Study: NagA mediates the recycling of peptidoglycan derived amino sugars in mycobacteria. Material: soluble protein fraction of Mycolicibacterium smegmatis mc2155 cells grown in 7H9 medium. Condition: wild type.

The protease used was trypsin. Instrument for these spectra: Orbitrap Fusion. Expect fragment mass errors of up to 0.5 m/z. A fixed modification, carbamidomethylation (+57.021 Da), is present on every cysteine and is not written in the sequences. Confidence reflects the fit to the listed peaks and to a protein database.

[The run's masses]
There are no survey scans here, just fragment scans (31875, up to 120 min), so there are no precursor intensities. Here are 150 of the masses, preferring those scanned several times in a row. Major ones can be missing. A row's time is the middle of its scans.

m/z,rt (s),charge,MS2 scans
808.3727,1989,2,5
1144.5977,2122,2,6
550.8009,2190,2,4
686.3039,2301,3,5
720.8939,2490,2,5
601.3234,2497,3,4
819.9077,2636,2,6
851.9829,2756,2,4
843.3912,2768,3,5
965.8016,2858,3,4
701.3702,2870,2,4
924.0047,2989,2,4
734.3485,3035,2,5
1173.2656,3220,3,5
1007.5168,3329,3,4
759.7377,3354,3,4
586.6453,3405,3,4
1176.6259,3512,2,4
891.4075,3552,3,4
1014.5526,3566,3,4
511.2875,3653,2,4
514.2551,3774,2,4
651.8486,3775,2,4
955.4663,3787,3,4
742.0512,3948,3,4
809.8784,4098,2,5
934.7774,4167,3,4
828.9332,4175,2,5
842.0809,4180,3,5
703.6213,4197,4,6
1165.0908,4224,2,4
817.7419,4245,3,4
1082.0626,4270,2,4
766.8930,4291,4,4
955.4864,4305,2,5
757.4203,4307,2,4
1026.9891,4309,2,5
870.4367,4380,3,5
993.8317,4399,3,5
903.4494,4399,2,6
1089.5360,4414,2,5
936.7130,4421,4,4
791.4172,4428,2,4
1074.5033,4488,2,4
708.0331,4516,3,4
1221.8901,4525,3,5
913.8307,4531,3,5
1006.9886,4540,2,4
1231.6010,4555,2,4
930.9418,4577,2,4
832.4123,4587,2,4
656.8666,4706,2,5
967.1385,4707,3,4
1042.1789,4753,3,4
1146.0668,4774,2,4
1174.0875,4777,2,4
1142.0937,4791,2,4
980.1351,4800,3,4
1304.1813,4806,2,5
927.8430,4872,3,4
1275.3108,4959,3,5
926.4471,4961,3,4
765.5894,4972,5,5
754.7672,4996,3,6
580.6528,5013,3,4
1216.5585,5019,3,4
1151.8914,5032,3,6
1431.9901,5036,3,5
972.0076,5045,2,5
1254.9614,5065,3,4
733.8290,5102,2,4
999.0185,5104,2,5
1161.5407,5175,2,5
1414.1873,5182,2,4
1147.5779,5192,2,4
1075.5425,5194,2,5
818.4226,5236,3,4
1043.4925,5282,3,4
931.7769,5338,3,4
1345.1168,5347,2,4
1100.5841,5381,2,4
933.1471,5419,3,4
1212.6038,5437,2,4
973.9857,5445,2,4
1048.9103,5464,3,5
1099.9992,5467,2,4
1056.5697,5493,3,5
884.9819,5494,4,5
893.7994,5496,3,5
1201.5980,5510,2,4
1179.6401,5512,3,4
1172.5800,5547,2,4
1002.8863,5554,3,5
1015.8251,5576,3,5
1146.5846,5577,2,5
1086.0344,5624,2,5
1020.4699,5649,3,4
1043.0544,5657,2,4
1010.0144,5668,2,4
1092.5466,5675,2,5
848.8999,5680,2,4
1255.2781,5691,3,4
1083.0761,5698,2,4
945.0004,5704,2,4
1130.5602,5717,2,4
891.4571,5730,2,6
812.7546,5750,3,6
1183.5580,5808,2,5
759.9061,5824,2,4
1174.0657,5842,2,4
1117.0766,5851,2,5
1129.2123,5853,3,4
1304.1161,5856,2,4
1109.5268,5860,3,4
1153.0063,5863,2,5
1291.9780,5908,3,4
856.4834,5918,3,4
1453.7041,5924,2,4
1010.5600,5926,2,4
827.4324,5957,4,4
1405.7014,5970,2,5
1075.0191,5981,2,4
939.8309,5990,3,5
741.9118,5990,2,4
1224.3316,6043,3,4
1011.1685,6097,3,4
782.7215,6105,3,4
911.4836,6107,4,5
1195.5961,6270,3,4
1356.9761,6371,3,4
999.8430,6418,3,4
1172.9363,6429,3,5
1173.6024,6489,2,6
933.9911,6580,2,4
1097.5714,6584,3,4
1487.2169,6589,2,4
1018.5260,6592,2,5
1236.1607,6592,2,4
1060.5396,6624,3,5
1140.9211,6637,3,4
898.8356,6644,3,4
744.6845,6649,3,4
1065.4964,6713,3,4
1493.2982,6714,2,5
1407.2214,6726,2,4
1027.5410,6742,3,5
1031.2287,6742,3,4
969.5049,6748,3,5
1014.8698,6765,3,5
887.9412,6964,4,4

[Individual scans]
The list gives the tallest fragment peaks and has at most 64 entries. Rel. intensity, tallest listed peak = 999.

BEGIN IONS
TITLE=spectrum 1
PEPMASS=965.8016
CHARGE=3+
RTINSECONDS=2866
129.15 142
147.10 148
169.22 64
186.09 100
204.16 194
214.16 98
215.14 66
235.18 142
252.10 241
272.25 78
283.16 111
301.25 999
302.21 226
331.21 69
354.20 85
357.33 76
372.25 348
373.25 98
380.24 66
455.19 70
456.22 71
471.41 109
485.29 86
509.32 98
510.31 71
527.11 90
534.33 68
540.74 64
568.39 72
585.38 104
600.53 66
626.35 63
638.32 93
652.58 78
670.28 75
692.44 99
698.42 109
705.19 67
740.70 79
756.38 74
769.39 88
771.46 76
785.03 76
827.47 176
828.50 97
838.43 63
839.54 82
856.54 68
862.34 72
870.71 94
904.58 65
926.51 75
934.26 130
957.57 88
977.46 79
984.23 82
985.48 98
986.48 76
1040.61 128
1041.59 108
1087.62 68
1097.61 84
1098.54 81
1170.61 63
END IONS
Fragment ions: [(129.15, "y1-H2O+"), (147.10, "y1+"), (204.16, "y2+"), (235.18, "b2-NH3+"), (252.10, "b2+"), (283.16, "y3-H2O+"), (301.25, "y3+"), (354.20, "y4-H2O+"), (372.25, "y4+"), (373.25, "y4+ iso1"), (380.24, "b3+"), (471.41, "y5+"), (509.32, "b4+"), (568.39, "y6-NH3+"), (585.38, "y6+"), (638.32, "b5+"), (692.44, "b12++"), (698.42, "y7+"), (769.39, "b6+"), (827.47, "y8+"), (828.50, "y8+ iso1"), (838.43, "b7-H2O+"), (926.51, "y9+"), (985.48, "b18++"), (1040.61, "y10+"), (1041.59, "y10+ iso1"), (1097.61, "b9+"), (1170.61, "a10+")]
Peptide call: NHKEEMSQLTGQNSGDVNVEINVAPGK - almost certain

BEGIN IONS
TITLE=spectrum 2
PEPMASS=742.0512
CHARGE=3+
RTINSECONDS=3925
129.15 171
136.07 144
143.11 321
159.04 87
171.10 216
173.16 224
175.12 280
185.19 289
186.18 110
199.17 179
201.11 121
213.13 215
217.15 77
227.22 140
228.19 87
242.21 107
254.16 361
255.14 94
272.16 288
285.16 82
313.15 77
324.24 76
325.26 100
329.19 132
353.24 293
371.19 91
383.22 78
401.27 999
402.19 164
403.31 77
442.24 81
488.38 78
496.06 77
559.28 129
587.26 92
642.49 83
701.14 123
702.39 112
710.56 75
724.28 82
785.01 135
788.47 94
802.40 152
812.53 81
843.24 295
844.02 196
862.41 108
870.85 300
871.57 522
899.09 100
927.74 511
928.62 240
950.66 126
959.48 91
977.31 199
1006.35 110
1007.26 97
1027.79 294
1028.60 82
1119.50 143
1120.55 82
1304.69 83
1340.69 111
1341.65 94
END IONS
Fragment ions: [(143.11, "a2+"), (171.10, "b2+"), (175.12, "y1+"), (201.11, "y3++"), (254.16, "b3-H2O+"), (272.16, "b3+"), (353.24, "b4-H2O+"), (371.19, "b4+"), (383.22, "y3-H2O+"), (401.27, "y3+"), (402.19, "y3+ iso1"), (587.26, "y5+"), (785.01, "y14++"), (802.40, "y7+"), (812.53, "b8+"), (870.85, "y16++"), (927.74, "y17++"), (977.31, "y18++"), (1027.79, "y19++")]
Peptide call: GITVLGDRPPMVSVTNADPER - almost certain

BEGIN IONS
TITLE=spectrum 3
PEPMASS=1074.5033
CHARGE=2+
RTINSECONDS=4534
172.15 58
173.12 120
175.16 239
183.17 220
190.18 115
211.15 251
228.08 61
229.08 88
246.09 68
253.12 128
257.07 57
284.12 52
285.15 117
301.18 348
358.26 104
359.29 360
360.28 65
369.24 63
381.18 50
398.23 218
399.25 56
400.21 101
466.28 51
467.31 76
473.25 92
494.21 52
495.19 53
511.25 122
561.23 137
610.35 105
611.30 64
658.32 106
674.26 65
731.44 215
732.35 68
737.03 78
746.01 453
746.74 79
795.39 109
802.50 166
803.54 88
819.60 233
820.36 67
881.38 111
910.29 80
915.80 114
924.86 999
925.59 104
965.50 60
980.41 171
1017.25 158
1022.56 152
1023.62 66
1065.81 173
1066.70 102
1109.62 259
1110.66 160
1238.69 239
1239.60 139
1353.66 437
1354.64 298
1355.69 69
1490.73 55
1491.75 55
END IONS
Fragment ions: [(173.12, "b2+"), (175.16, "y1+"), (229.08, "y2-NH3+"), (246.09, "y2+"), (284.12, "b3-NH3+"), (301.18, "b3+"), (359.29, "y3+"), (360.28, "y3+ iso1"), (381.18, "b4-NH3+"), (398.23, "b4+"), (399.25, "b4+ iso1"), (494.21, "b5-NH3+"), (511.25, "b5+"), (561.23, "y5+"), (658.32, "b6+"), (731.44, "y7+"), (732.35, "y7+ iso1"), (737.03, "y14-H2O++"), (746.01, "y14++"), (795.39, "b7+"), (802.50, "y8+"), (803.54, "y8+ iso1"), (819.60, "y15++"), (924.86, "y17++"), (965.50, "y9+"), (1017.25, "y19++"), (1022.56, "y10+"), (1023.62, "y10+ iso1"), (1065.81, "parent-H2O++"), (1109.62, "y11+"), (1110.66, "y11+ iso1"), (1238.69, "y12+"), (1239.60, "y12+ iso1"), (1353.66, "y13+"), (1354.64, "y13+ iso1"), (1490.73, "y14+"), (1491.75, "y14+ iso1")]
Peptide call: DGQPLFHDESGYAGLSDIAR - almost certain

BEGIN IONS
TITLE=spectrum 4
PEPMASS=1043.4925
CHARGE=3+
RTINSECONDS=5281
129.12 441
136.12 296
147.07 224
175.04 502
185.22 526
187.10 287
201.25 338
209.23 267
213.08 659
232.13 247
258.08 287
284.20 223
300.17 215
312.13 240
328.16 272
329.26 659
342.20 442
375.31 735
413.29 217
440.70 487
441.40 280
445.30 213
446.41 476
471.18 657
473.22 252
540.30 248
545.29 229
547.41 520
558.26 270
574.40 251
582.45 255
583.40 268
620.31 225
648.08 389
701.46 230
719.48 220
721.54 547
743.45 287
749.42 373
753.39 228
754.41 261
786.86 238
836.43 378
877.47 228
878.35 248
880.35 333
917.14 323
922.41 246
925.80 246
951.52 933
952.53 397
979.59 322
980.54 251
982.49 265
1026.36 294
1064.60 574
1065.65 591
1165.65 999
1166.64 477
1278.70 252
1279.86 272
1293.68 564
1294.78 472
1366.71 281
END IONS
Fragment ions: [(175.04, "y1+"), (209.23, "a2+"), (232.13, "y2+"), (328.16, "y3-NH3+"), (375.31, "b6++"), (440.70, "b7++"), (445.30, "a4+"), (446.41, "y4+"), (473.22, "b4+"), (547.41, "b10++"), (574.40, "y5+"), (620.31, "b5+"), (721.54, "y6+"), (749.42, "b6+"), (753.39, "b14++"), (836.43, "y7+"), (880.35, "b7+"), (917.14, "b17-H2O++"), (951.52, "y8+"), (952.53, "y8+ iso1"), (979.59, "b8+"), (980.54, "b8+ iso1"), (982.49, "b18++"), (1064.60, "y9+"), (1165.65, "y10+"), (1166.64, "y10+ iso1"), (1278.70, "y11+"), (1293.68, "b12+"), (1294.78, "b12+ iso1")]
Peptide call: HVVHFEMVGGAEPDEESLTLDDFQTLGR - almost certain

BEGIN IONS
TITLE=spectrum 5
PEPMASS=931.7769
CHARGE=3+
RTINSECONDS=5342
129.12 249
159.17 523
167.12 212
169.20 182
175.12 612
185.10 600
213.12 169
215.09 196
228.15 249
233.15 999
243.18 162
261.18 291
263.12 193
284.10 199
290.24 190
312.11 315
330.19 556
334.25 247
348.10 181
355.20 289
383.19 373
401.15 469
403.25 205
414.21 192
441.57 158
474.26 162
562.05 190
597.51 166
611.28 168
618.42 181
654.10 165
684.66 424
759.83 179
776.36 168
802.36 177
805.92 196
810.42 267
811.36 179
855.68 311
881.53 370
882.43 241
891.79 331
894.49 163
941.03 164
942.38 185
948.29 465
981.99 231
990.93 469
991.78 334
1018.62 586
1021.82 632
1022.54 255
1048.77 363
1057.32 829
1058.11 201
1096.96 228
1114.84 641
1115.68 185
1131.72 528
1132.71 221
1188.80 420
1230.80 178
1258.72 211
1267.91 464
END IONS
Fragment ions: [(175.12, "y1+"), (233.15, "a2+"), (243.18, "b2-H2O+"), (261.18, "b2+"), (290.24, "y2+"), (330.19, "b3-H2O+"), (348.10, "b3+"), (403.25, "y3+"), (611.28, "y5+"), (684.66, "y12++"), (805.92, "y14++"), (810.42, "y7+"), (811.36, "y7+ iso1"), (855.68, "y15++"), (881.53, "y8+"), (882.43, "y8+ iso1"), (948.29, "y17++"), (1018.62, "y9+"), (1021.82, "y18++"), (1057.32, "y19++"), (1114.84, "y20++"), (1131.72, "y10+"), (1132.71, "y10+ iso1"), (1230.80, "y11+")]
Peptide call: EMSAFDAFNAVQDHVLHAAQAHIDR - almost certain

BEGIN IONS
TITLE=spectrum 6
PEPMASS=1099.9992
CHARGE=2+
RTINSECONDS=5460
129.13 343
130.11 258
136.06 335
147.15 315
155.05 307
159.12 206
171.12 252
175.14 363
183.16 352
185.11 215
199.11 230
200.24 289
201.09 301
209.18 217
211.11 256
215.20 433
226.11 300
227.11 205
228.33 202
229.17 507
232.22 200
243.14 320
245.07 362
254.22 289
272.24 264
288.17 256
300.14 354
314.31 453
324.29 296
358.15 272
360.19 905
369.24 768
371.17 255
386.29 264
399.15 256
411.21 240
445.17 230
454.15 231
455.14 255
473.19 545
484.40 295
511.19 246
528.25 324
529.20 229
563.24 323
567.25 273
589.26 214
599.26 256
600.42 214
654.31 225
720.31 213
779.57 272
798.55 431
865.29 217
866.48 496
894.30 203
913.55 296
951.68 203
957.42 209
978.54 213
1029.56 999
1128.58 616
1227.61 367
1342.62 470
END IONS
Fragment ions: [(136.06, "Y immonium"), (175.14, "y1+"), (201.09, "a2+"), (211.11, "b2-H2O+"), (229.17, "b2+"), (254.22, "y2-H2O+"), (272.24, "y2+"), (358.15, "b3+"), (399.15, "y4-NH3+"), (445.17, "a4+"), (455.14, "b4-H2O+"), (473.19, "b4+"), (563.24, "y5+"), (798.55, "y15++"), (866.48, "y8+"), (1029.56, "y9+"), (1128.58, "y10+"), (1227.61, "y11+"), (1342.62, "y12+")]
Peptide call: IDEDMPGVDVVYSSEFSGPR - almost certain

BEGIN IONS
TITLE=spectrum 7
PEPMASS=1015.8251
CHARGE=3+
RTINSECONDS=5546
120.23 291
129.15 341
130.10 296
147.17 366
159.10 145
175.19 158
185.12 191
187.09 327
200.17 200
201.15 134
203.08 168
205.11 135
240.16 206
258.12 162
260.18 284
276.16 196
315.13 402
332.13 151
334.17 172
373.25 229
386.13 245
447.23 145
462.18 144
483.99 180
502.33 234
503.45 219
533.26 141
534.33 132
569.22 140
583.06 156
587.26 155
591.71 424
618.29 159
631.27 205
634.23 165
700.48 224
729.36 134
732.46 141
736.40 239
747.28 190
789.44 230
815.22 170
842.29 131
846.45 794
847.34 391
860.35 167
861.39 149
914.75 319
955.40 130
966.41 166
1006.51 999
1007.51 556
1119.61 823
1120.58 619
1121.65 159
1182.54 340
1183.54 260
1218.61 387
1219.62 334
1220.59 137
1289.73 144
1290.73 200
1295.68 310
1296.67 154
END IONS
Fragment ions: [(120.23, "F immonium"), (129.15, "y1-H2O+"), (147.17, "y1+"), (175.19, "a2+"), (185.12, "b2-H2O+"), (187.09, "y3++"), (203.08, "b2+"), (260.18, "y2+"), (332.13, "b3-H2O+"), (373.25, "y3+"), (483.99, "b8++"), (502.33, "y4+"), (591.71, "b10++"), (631.27, "y5+"), (700.48, "y13-H2O++"), (732.46, "y6+"), (736.40, "b6+"), (789.44, "y7+"), (815.22, "b14++"), (846.45, "y8+"), (847.34, "y8+ iso1"), (914.75, "b16++"), (966.41, "b8+"), (1006.51, "y9+"), (1007.51, "y9+ iso1"), (1119.61, "y10+"), (1120.58, "y10+ iso1"), (1182.54, "b10+"), (1183.54, "b10+ iso1"), (1218.61, "y11+"), (1219.62, "y11+ iso1"), (1289.73, "y12+"), (1295.68, "b11+"), (1296.67, "b11+ iso1")]
Peptide call: TTFKEETETDLFGEQAVLCGGTEELIK - almost certain

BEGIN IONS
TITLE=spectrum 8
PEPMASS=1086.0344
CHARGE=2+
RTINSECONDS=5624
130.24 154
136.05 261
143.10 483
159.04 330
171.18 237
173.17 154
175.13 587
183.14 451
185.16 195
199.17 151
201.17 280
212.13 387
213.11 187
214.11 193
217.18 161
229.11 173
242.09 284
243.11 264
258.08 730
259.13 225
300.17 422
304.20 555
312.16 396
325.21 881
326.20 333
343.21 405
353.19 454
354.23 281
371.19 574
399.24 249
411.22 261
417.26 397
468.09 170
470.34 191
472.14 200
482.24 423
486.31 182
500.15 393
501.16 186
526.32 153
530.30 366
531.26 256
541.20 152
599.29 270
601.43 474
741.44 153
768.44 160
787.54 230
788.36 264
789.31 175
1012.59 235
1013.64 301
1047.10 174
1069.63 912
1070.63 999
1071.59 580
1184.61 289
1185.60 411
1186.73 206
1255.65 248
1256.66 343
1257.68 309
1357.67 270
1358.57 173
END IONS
Fragment ions: [(159.04, "W immonium"), (173.17, "a2+"), (175.13, "y1+"), (183.14, "b2-H2O+"), (201.17, "b2+"), (258.08, "b3+"), (304.20, "y2+"), (343.21, "a4+"), (353.19, "b4-H2O+"), (371.19, "b4+"), (399.24, "y3-H2O+"), (417.26, "y3+"), (482.24, "b5-H2O+"), (500.15, "b5+"), (530.30, "y4+"), (599.29, "b6+"), (601.43, "y5+"), (787.54, "y6+"), (1012.59, "y8+"), (1069.63, "y9+"), (1184.61, "y10+"), (1255.65, "y11+"), (1256.66, "b13+"), (1257.68, "b13+ iso1")]
Peptide call: EAGIEVTDTADGPQWALIER - almost certain

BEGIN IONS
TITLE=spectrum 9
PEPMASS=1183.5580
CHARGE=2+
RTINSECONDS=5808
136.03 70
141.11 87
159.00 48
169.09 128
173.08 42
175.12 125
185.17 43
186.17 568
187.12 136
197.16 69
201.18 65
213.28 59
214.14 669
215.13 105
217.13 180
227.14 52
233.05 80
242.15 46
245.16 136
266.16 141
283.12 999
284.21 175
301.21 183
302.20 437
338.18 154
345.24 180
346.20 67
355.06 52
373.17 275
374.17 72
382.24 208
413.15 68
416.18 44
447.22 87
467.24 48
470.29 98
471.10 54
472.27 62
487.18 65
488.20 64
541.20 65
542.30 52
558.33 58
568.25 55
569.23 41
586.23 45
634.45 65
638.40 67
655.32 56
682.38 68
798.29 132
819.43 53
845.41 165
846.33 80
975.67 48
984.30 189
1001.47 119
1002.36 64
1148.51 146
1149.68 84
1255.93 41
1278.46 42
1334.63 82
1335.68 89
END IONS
Fragment ions: [(136.03, "Y immonium"), (175.12, "y1+"), (186.17, "a2+"), (197.16, "b2-NH3+"), (214.14, "b2+"), (283.12, "b3-H2O+"), (301.21, "b3+"), (338.18, "y2+"), (382.24, "b4-H2O+"), (467.24, "y3+"), (568.25, "y4+"), (682.38, "y5+"), (845.41, "y6+"), (846.33, "y6+ iso1"), (984.30, "y17++"), (1001.47, "y8+"), (1002.36, "y8+ iso1"), (1148.51, "y9+"), (1149.68, "y9+ iso1"), (1334.63, "y11+")]
Peptide call: NVSVPFGAPYGEFGVYNTEYR - almost certain

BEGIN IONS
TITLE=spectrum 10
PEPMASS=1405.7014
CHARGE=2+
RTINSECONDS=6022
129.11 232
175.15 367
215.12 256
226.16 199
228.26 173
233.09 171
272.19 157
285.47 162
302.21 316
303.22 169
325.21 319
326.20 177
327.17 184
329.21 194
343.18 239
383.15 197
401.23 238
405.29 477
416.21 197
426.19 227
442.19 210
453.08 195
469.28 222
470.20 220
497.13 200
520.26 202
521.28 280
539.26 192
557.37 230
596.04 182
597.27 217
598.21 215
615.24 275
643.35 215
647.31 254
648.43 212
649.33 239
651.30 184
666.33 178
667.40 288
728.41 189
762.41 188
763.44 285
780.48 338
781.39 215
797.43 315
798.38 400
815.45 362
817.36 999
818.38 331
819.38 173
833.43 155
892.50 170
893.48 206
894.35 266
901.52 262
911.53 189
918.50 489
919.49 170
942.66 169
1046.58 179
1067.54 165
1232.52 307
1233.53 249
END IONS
Fragment ions: [(175.15, "y1+"), (215.12, "b2+"), (405.29, "y3+"), (442.19, "b4+"), (520.26, "y4+"), (539.26, "b5-H2O+"), (557.37, "b5+"), (597.27, "b6-NH3+"), (649.33, "y5+"), (728.41, "b7+"), (797.43, "b8-H2O+"), (798.38, "b8-NH3+"), (815.45, "b8+"), (817.36, "y7+"), (818.38, "y7+ iso1"), (893.48, "y16++"), (911.53, "b9-NH3+"), (918.50, "y8+"), (919.49, "y8+ iso1"), (1046.58, "y9+"), (1232.52, "y10+"), (1233.53, "y10+ iso1")]
Peptide call: ITLNDGNSIPQVGLGVWQTPAEDTER - almost certain

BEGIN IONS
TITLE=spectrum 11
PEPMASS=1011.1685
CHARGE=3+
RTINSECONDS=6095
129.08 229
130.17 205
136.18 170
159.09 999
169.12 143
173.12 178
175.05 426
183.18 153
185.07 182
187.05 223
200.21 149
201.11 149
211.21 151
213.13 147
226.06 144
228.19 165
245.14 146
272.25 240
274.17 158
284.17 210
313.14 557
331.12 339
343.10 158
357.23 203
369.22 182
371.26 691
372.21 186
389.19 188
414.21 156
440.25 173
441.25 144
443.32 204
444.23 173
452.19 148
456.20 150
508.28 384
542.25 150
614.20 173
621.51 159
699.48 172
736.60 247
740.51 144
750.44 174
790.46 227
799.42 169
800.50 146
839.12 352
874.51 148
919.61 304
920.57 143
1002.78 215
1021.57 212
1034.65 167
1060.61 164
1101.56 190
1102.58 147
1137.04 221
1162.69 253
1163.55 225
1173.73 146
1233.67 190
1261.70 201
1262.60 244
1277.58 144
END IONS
Fragment ions: [(159.09, "W immonium"), (175.05, "y1+"), (274.17, "y2+"), (313.14, "b3-H2O+"), (331.12, "b3+"), (371.26, "y3+"), (372.21, "y3+ iso1"), (508.28, "y4+"), (621.51, "y5+"), (736.60, "y13++"), (919.61, "y8+"), (920.57, "y8+ iso1"), (1034.65, "y9+"), (1162.69, "y10+"), (1163.55, "y10+ iso1"), (1261.70, "y11+"), (1262.60, "b24++")]
Peptide call: GSWIGWAGVADSDEEPIVQDGLQLHPVR - highly likely

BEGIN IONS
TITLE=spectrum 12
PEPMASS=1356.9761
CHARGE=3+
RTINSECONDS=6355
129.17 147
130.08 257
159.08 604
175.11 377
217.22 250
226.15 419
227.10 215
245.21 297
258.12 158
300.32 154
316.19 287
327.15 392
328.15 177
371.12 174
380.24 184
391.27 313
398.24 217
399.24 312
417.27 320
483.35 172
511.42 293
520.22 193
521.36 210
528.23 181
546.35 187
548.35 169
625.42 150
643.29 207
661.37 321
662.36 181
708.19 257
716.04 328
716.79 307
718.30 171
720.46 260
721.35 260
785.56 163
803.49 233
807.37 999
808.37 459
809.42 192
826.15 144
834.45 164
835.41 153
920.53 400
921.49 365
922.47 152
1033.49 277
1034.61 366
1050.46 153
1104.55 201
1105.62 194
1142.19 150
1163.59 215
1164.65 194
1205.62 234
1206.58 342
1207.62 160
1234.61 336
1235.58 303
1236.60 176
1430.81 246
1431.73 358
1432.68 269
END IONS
Fragment ions: [(159.08, "W immonium"), (175.11, "y1+"), (391.27, "y3+"), (520.22, "y4+"), (716.04, "y13++"), (720.46, "y6+"), (807.37, "y7+"), (808.37, "y7+ iso1"), (834.45, "b7+"), (920.53, "y8+"), (1033.49, "y9+"), (1050.46, "b9+"), (1104.55, "y10+"), (1163.59, "b10+"), (1164.65, "b10+ iso1"), (1205.62, "y11+"), (1234.61, "b11+"), (1235.58, "b11+ iso1"), (1430.81, "y13+")]
Peptide call: LYDAAYHSELAWWTTPFATEDGIPQTALISAEESER - highly likely

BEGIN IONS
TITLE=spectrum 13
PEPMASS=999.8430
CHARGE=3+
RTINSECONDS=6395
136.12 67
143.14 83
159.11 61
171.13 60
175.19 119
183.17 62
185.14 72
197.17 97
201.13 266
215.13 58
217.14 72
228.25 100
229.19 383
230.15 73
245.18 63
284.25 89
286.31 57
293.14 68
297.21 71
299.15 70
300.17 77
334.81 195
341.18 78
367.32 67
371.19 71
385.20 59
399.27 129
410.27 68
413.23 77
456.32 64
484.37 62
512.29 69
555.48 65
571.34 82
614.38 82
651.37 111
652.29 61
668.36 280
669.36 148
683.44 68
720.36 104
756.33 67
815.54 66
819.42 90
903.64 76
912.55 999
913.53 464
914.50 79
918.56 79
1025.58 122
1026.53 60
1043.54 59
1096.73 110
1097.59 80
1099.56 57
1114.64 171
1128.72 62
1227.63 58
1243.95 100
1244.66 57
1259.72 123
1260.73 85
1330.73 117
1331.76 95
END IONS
Fragment ions: [(136.12, "Y immonium"), (159.11, "W immonium"), (175.19, "y1+"), (201.13, "a2+"), (229.19, "b2+"), (334.81, "y6++"), (399.27, "b4+"), (456.32, "y4-H2O+"), (484.37, "a5+"), (512.29, "b5+"), (571.34, "y5+"), (651.37, "y6-NH3+"), (652.29, "y6-NH3+ iso1"), (668.36, "y6+"), (669.36, "y6+ iso1"), (815.54, "y7+"), (912.55, "y8+"), (913.53, "y8+ iso1"), (1025.58, "y9+"), (1026.53, "y9+ iso1"), (1043.54, "b19++"), (1096.73, "y10+"), (1097.59, "y10+ iso1"), (1243.95, "y22++"), (1259.72, "y11+"), (1260.73, "y11+ iso1"), (1330.73, "y12+"), (1331.76, "y12+ iso1")]
Peptide call: VELGLGAGWFEEEHLAYAIPFPPLGER - highly likely

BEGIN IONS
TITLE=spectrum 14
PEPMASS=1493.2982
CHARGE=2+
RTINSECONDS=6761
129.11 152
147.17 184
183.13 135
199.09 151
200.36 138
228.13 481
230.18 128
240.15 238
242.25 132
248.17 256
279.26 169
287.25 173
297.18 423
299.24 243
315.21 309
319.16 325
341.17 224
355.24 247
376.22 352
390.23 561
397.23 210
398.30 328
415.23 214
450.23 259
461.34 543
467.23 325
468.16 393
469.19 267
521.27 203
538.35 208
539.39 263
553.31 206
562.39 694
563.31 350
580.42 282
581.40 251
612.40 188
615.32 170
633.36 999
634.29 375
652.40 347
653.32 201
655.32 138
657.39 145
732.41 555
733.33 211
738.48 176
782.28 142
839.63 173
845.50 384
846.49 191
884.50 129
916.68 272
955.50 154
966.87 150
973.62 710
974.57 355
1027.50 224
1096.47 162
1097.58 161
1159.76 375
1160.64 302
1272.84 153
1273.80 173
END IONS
Fragment ions: [(129.11, "y1-H2O+"), (147.17, "y1+"), (228.13, "b2+"), (230.18, "y2-H2O+"), (248.17, "y2+"), (319.16, "y3+"), (341.17, "b3+"), (390.23, "y4+"), (398.30, "b4+"), (461.34, "y5+"), (467.23, "b5-H2O+"), (562.39, "y6+"), (580.42, "b6-H2O+"), (615.32, "y7-H2O+"), (633.36, "y7+"), (634.29, "y7+ iso1"), (652.40, "b7-NH3+"), (732.41, "y8+"), (733.33, "y8+ iso1"), (845.50, "y9+"), (846.49, "y9+ iso1"), (884.50, "b9+"), (916.68, "y10+"), (955.50, "y11-H2O+"), (973.62, "y11+"), (974.57, "y11+ iso1"), (1159.76, "y12+"), (1160.64, "y12+ iso1"), (1272.84, "y13+")]
Peptide call: LNLGSIANTTELTEQQLWGALVATAAATK - almost certain

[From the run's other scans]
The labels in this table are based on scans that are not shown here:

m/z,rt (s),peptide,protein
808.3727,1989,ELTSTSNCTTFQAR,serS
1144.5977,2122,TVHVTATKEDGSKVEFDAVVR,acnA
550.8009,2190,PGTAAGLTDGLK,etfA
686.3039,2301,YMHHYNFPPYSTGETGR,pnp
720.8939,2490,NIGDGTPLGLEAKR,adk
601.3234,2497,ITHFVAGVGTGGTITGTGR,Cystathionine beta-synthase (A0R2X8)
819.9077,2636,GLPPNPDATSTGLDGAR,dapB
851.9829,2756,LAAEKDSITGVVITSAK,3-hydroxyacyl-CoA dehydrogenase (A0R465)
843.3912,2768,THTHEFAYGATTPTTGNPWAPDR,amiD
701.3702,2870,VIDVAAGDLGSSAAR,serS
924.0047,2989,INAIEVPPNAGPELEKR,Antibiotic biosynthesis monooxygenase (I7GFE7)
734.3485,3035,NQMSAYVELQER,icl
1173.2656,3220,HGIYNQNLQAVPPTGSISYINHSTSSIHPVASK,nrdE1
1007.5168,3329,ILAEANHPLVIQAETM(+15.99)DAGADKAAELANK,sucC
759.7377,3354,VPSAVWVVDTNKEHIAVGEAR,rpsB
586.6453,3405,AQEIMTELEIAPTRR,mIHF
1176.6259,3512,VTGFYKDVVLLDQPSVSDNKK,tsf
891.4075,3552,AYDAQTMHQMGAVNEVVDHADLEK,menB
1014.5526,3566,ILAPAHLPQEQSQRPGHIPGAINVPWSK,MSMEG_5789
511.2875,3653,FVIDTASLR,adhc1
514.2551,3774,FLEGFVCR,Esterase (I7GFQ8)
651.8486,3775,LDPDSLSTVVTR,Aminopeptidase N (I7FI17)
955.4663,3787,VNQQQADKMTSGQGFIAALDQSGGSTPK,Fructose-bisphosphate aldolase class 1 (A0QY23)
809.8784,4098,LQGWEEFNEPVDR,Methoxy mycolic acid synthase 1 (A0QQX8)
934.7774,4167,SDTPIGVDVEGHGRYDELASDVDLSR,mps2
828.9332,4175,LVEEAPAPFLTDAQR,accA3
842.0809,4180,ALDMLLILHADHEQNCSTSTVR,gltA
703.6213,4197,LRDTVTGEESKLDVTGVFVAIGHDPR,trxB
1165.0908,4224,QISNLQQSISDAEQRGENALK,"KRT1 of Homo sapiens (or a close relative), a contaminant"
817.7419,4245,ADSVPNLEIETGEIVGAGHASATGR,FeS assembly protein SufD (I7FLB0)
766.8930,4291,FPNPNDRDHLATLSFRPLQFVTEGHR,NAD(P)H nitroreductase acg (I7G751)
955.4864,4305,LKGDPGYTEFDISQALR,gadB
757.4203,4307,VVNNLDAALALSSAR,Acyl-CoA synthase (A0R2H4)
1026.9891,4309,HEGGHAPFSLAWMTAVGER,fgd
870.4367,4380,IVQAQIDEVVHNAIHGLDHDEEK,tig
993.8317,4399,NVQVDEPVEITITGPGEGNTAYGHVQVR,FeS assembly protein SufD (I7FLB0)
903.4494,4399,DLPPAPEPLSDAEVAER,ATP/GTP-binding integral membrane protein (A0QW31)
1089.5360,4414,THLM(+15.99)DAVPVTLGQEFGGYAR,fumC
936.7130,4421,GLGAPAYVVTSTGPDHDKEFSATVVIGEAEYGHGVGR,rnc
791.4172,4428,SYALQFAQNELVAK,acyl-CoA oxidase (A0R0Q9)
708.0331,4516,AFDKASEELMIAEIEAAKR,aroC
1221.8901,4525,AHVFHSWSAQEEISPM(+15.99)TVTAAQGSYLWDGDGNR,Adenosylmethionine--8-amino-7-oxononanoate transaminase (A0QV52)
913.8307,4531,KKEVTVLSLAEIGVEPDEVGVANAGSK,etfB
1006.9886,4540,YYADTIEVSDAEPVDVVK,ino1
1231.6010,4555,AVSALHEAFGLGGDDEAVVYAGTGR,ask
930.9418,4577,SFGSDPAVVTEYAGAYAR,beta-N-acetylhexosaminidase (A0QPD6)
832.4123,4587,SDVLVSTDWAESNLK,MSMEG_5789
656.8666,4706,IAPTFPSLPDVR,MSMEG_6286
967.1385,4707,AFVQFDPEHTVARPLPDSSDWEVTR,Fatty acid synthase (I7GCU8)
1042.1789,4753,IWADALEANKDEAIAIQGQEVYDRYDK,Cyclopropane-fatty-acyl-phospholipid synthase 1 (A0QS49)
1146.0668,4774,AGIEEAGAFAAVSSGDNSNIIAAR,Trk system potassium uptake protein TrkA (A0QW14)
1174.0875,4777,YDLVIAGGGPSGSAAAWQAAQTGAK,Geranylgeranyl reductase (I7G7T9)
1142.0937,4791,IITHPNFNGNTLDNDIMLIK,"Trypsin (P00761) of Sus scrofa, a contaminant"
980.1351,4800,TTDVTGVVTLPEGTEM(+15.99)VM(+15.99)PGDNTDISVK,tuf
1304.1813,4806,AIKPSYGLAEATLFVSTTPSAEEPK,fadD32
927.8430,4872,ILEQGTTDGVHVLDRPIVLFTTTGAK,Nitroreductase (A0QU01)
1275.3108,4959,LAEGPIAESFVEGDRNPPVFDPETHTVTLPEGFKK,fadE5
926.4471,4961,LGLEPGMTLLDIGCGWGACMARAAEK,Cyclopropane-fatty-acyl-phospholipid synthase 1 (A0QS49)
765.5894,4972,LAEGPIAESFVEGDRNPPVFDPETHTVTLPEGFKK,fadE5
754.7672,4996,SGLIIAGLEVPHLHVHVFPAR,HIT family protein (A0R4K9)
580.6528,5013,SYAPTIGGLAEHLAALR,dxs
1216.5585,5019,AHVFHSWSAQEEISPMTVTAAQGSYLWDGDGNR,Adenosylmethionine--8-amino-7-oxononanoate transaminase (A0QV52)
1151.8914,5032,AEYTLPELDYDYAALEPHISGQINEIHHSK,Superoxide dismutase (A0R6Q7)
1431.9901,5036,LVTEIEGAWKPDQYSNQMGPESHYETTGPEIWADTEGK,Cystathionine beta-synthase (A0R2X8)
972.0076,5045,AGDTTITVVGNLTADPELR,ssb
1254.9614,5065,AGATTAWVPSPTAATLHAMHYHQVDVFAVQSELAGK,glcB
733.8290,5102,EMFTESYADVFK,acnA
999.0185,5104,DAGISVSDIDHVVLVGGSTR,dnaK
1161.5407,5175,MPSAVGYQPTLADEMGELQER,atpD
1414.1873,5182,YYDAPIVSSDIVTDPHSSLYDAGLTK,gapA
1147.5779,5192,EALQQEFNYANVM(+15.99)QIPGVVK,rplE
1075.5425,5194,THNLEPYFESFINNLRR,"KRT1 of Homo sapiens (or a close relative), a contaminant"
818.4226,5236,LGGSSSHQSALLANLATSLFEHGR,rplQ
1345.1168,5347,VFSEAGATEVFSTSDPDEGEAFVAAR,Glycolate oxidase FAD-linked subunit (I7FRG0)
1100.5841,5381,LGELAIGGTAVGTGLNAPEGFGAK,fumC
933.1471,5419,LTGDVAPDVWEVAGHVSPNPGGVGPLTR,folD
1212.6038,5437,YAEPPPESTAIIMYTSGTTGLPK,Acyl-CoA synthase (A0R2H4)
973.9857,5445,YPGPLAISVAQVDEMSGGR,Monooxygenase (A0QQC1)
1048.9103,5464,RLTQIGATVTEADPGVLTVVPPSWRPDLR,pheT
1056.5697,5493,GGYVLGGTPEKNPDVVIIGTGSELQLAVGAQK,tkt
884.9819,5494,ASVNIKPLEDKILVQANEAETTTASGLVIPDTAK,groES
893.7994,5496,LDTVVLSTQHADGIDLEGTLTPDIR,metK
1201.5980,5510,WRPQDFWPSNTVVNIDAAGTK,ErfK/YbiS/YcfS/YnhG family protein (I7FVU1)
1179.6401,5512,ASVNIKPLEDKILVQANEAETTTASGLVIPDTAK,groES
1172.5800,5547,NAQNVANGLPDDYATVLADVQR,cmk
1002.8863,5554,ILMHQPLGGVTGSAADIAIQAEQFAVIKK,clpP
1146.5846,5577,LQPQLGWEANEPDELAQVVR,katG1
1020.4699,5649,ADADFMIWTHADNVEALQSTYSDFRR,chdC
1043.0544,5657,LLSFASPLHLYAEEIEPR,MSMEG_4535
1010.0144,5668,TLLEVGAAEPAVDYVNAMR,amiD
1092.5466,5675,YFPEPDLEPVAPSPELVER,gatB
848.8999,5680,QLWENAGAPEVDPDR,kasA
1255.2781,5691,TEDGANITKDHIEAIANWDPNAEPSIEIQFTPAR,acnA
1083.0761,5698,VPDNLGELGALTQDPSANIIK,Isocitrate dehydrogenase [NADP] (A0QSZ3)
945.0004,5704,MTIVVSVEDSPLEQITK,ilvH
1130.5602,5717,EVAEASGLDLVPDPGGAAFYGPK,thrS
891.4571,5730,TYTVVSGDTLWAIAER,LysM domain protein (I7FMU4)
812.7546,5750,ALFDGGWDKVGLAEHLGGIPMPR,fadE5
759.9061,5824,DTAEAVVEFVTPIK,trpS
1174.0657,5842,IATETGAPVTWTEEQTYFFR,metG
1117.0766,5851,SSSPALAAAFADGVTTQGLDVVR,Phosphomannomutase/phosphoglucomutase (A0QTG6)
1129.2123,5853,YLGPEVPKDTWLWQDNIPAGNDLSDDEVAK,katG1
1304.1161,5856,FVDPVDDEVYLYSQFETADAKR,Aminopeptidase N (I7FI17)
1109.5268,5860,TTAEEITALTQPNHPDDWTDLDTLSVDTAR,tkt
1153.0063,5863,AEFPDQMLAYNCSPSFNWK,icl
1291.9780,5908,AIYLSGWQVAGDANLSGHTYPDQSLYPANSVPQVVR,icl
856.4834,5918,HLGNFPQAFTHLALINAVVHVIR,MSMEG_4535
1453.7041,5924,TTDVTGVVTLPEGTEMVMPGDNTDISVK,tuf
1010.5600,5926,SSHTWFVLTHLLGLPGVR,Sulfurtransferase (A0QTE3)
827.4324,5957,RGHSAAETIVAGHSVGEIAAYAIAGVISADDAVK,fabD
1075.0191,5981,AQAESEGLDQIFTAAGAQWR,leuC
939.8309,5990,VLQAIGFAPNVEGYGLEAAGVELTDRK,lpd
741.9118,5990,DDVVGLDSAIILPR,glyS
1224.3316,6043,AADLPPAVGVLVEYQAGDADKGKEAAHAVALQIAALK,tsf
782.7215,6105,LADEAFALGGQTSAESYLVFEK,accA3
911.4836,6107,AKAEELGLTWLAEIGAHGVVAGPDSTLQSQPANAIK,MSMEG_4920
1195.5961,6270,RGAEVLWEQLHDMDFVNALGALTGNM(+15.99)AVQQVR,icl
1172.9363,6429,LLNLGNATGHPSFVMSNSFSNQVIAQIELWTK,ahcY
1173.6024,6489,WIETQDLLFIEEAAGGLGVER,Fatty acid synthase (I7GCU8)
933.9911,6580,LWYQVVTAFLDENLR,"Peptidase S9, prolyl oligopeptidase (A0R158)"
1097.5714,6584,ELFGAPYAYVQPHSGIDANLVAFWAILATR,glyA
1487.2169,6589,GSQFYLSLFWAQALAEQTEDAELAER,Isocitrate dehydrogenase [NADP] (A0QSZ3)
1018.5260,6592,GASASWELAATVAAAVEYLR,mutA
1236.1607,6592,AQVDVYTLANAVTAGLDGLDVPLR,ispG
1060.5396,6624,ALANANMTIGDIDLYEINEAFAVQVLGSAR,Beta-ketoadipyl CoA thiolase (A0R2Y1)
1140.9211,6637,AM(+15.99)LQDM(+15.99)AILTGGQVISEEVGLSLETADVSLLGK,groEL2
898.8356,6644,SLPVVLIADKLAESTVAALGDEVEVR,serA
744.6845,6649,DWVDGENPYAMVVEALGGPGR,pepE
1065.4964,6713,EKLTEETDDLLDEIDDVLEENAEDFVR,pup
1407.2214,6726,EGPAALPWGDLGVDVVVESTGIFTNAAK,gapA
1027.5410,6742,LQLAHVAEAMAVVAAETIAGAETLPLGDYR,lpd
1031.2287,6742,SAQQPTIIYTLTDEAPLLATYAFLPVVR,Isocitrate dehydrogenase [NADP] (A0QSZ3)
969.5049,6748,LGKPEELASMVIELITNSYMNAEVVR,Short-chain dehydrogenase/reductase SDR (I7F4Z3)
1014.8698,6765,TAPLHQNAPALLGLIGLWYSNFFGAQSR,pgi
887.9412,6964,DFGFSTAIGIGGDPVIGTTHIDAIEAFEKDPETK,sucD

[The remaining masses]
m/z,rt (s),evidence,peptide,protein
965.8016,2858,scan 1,NHKEEMSQLTGQNSGDVNVEINVAPGK,"KRT9 of Homo sapiens (or a close relative), a contaminant"
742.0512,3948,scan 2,GITVLGDRPPMVSVTNADPER,Fatty acid synthase (I7GCU8)
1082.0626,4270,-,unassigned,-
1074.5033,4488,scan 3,DGQPLFHDESGYAGLSDIAR,glnA
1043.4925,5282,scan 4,HVVHFEMVGGAEPDEESLTLDDFQTLGR,Aminoglycoside phosphotransferase (A0QP47)
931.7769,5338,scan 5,EMSAFDAFNAVQDHVLHAAQAHIDR,acyl-CoA oxidase (A0R0Q9)
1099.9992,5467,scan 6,IDEDMPGVDVVYSSEFSGPR,"HAD-superfamily hydrolase, subfamily IIA (I7G2K2)"
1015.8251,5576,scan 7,TTFKEETETDLFGEQAVLCGGTEELIK,ilvC
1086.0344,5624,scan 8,EAGIEVTDTADGPQWALIER,cysS
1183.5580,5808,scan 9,NVSVPFGAPYGEFGVYNTEYR,"Choloylglycine hydrolase, putative (A0R3F5)"
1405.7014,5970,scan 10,ITLNDGNSIPQVGLGVWQTPAEDTER,MSMEG_2408
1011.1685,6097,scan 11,GSWIGWAGVADSDEEPIVQDGLQLHPVR,otsA
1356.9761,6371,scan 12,LYDAAYHSELAWWTTPFATEDGIPQTALISAEESER,NAD(P)H nitroreductase acg (I7G751)
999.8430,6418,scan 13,VELGLGAGWFEEEHLAYAIPFPPLGER,Monooxygenase (A0QQC1)
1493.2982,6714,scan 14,LNLGSIANTTELTEQQLWGALVATAAATK,ahpD

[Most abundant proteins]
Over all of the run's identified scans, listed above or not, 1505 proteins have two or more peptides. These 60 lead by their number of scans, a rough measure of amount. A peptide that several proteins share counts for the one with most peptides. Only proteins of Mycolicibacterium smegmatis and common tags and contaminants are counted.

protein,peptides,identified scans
"Fatty acid synthase (MSMEI_4637, I7GCU8)",172,415
"Elongation factor Tu (tuf, A0QS98)",43,404
"Isocitrate dehydrogenase [NADP] (MSMEG_1654, A0QSZ3)",58,246
"Aconitate hydratase A (acnA, A0QX20)",60,224
"Biotin-dependent acyl-coenzyme A carboxylase alpha3 subunit (accA3, I7G6G9)",39,202
"Polyribonucleotide nucleotidyltransferase (pnp, A0QVQ5)",60,181
"Pyruvate dehydrogenase E1 component (aceE, A0R0B0)",49,163
"Keratin, type II cytoskeletal 1 (KRT1, P04264, Homo sapiens), a common contaminant",45,160
"3-hydroxyacyl-CoA dehydrogenase (MSMEG_5720, A0R465)",58,157
"DNA-directed RNA polymerase subunit beta' (rpoC, A0QS66)",77,155
"Ribonucleoside-diphosphate reductase subunit alpha 1 (nrdE1, P0CG99)",51,153
"Transketolase (tkt, A0QWY0)",45,153
"Elongation factor Ts (tsf, A0QVB9)",37,152
"Broad-specificity linear acyl-CoA dehydrogenase FadE5 (fadE5, Q3L887)",50,150
"Adenosylhomocysteinase (ahcY, A4ZHR8)",39,148
"Chaperonin GroEL 2 (groEL2, A0QQU5)",45,146
"Chaperone protein DnaK (dnaK, A0QQC8)",53,144
"DNA-directed RNA polymerase subunit beta (rpoB, P60281)",69,143
"Small ribosomal subunit protein bS1 (rpsA, A0QYY6)",44,142
"Ketol-acid reductoisomerase (NADP(+)) (ilvC, A0QUX8)",32,141
"Non-ribosomal peptide synthetase (mps1, Q3L892)",87,135
"Linear gramicidin synthetase subunit D (mps2, Q3L891)",75,133
"Keratin, type I cytoskeletal 9 (KRT9, P35527, Homo sapiens), a common contaminant",32,127
"Pyruvate kinase (pyk, I7GAS3)",41,122
"Aminopeptidase N (MSMEI_4573, I7FI17)",48,121
"Ferredoxin-dependent glutamate synthase 1 (MSMEG_6459, A0R684)",58,115
"Chaperonin GroEL 1 (groEL1, A0QSS4)",39,114
"PgPepO oligopeptidase Metallo peptidase MEROPS family M13 (MSMEI_0227, I7FCS2)",52,113
"Succinate--CoA ligase [ADP-forming] subunit beta (sucC, A0R3M4)",28,113
"S-adenosylmethionine synthase (metK, A0QWT3)",31,112
"Dihydroxy-acid dehydratase (ilvD, I7FCR6)",35,111
"Propionyl-CoA carboxylase beta chain (MSMEG_1813, A0QTE7)",31,107
"Multifunctional 2-oxoglutarate metabolism enzyme (kgd, A0R2B1)",60,106
"Leucine--tRNA ligase (leuS, A0R7H5)",54,106
"Probable acetyl-CoA acetyltransferase (MSMEG_4920, A0R1Y7)",28,106
"Succinate--CoA ligase [ADP-forming] subunit alpha (sucD, A0R3M3)",22,106
"Methionine synthase (metH, A0QZX6)",60,105
"Polyketide synthase PKS13 (pks13, I7FMV0)",62,99
"Malate synthase G (glcB, I7FMS9)",42,99
"Long-chain-fatty-acid--AMP ligase FadD32 (fadD32, A0R618)",35,96
"Alkyl hydroperoxide reductase C (MSMEG_4891, A0R1V9)",21,96
"Co-chaperonin GroES (groES, A0QSS3)",12,96
"Citrate synthase (gltA, A0R417)",33,95
"Isocitrate lyase (icl, I7G4E1)",30,94
"3-oxoacyl-(Acyl-carrier-protein) synthase 1 KasA (kasA, I7FPP0)",26,94
"ATP-dependent Clp protease ATP-binding subunit ClpC1 (clpC1, A0R574)",50,93
"Glutamine synthetase (glnA, A0R079)",23,91
"DNA-directed RNA polymerase subunit alpha (rpoA, A0QSL8)",33,90
"Beta-ketoadipyl CoA thiolase (MSMEG_5273, A0R2Y1)",27,90
"Inositol-3-phosphate synthase (ino1, A0R7G6)",24,90
"Glyceraldehyde-3-phosphate dehydrogenase (gapA, A0QWW2)",20,89
"Valine--tRNA ligase (valS, I7G5N8)",41,88
"Methoxy mycolic acid synthase 1 (MSMEG_0913, A0QQX8)",29,88
"Fumarate hydratase class II (fumC, A0R2U8)",26,88
"Carbamoyl phosphate synthase large chain (carB, A0QWS5)",45,87
"Polyketide synthase (pks, Q3L885)",56,86
"Glycerol kinase (glpK, I7FVN6)",36,86
"Propionyl-CoA carboxylase beta chain (MSMEG_6391, A0R616)",34,86
"Keratin, type I cytoskeletal 14 (KRT14, P02533, Homo sapiens), a common contaminant",38,83
"Energy-dependent translational throttle protein EttA (ettA, I7FI28)",40,81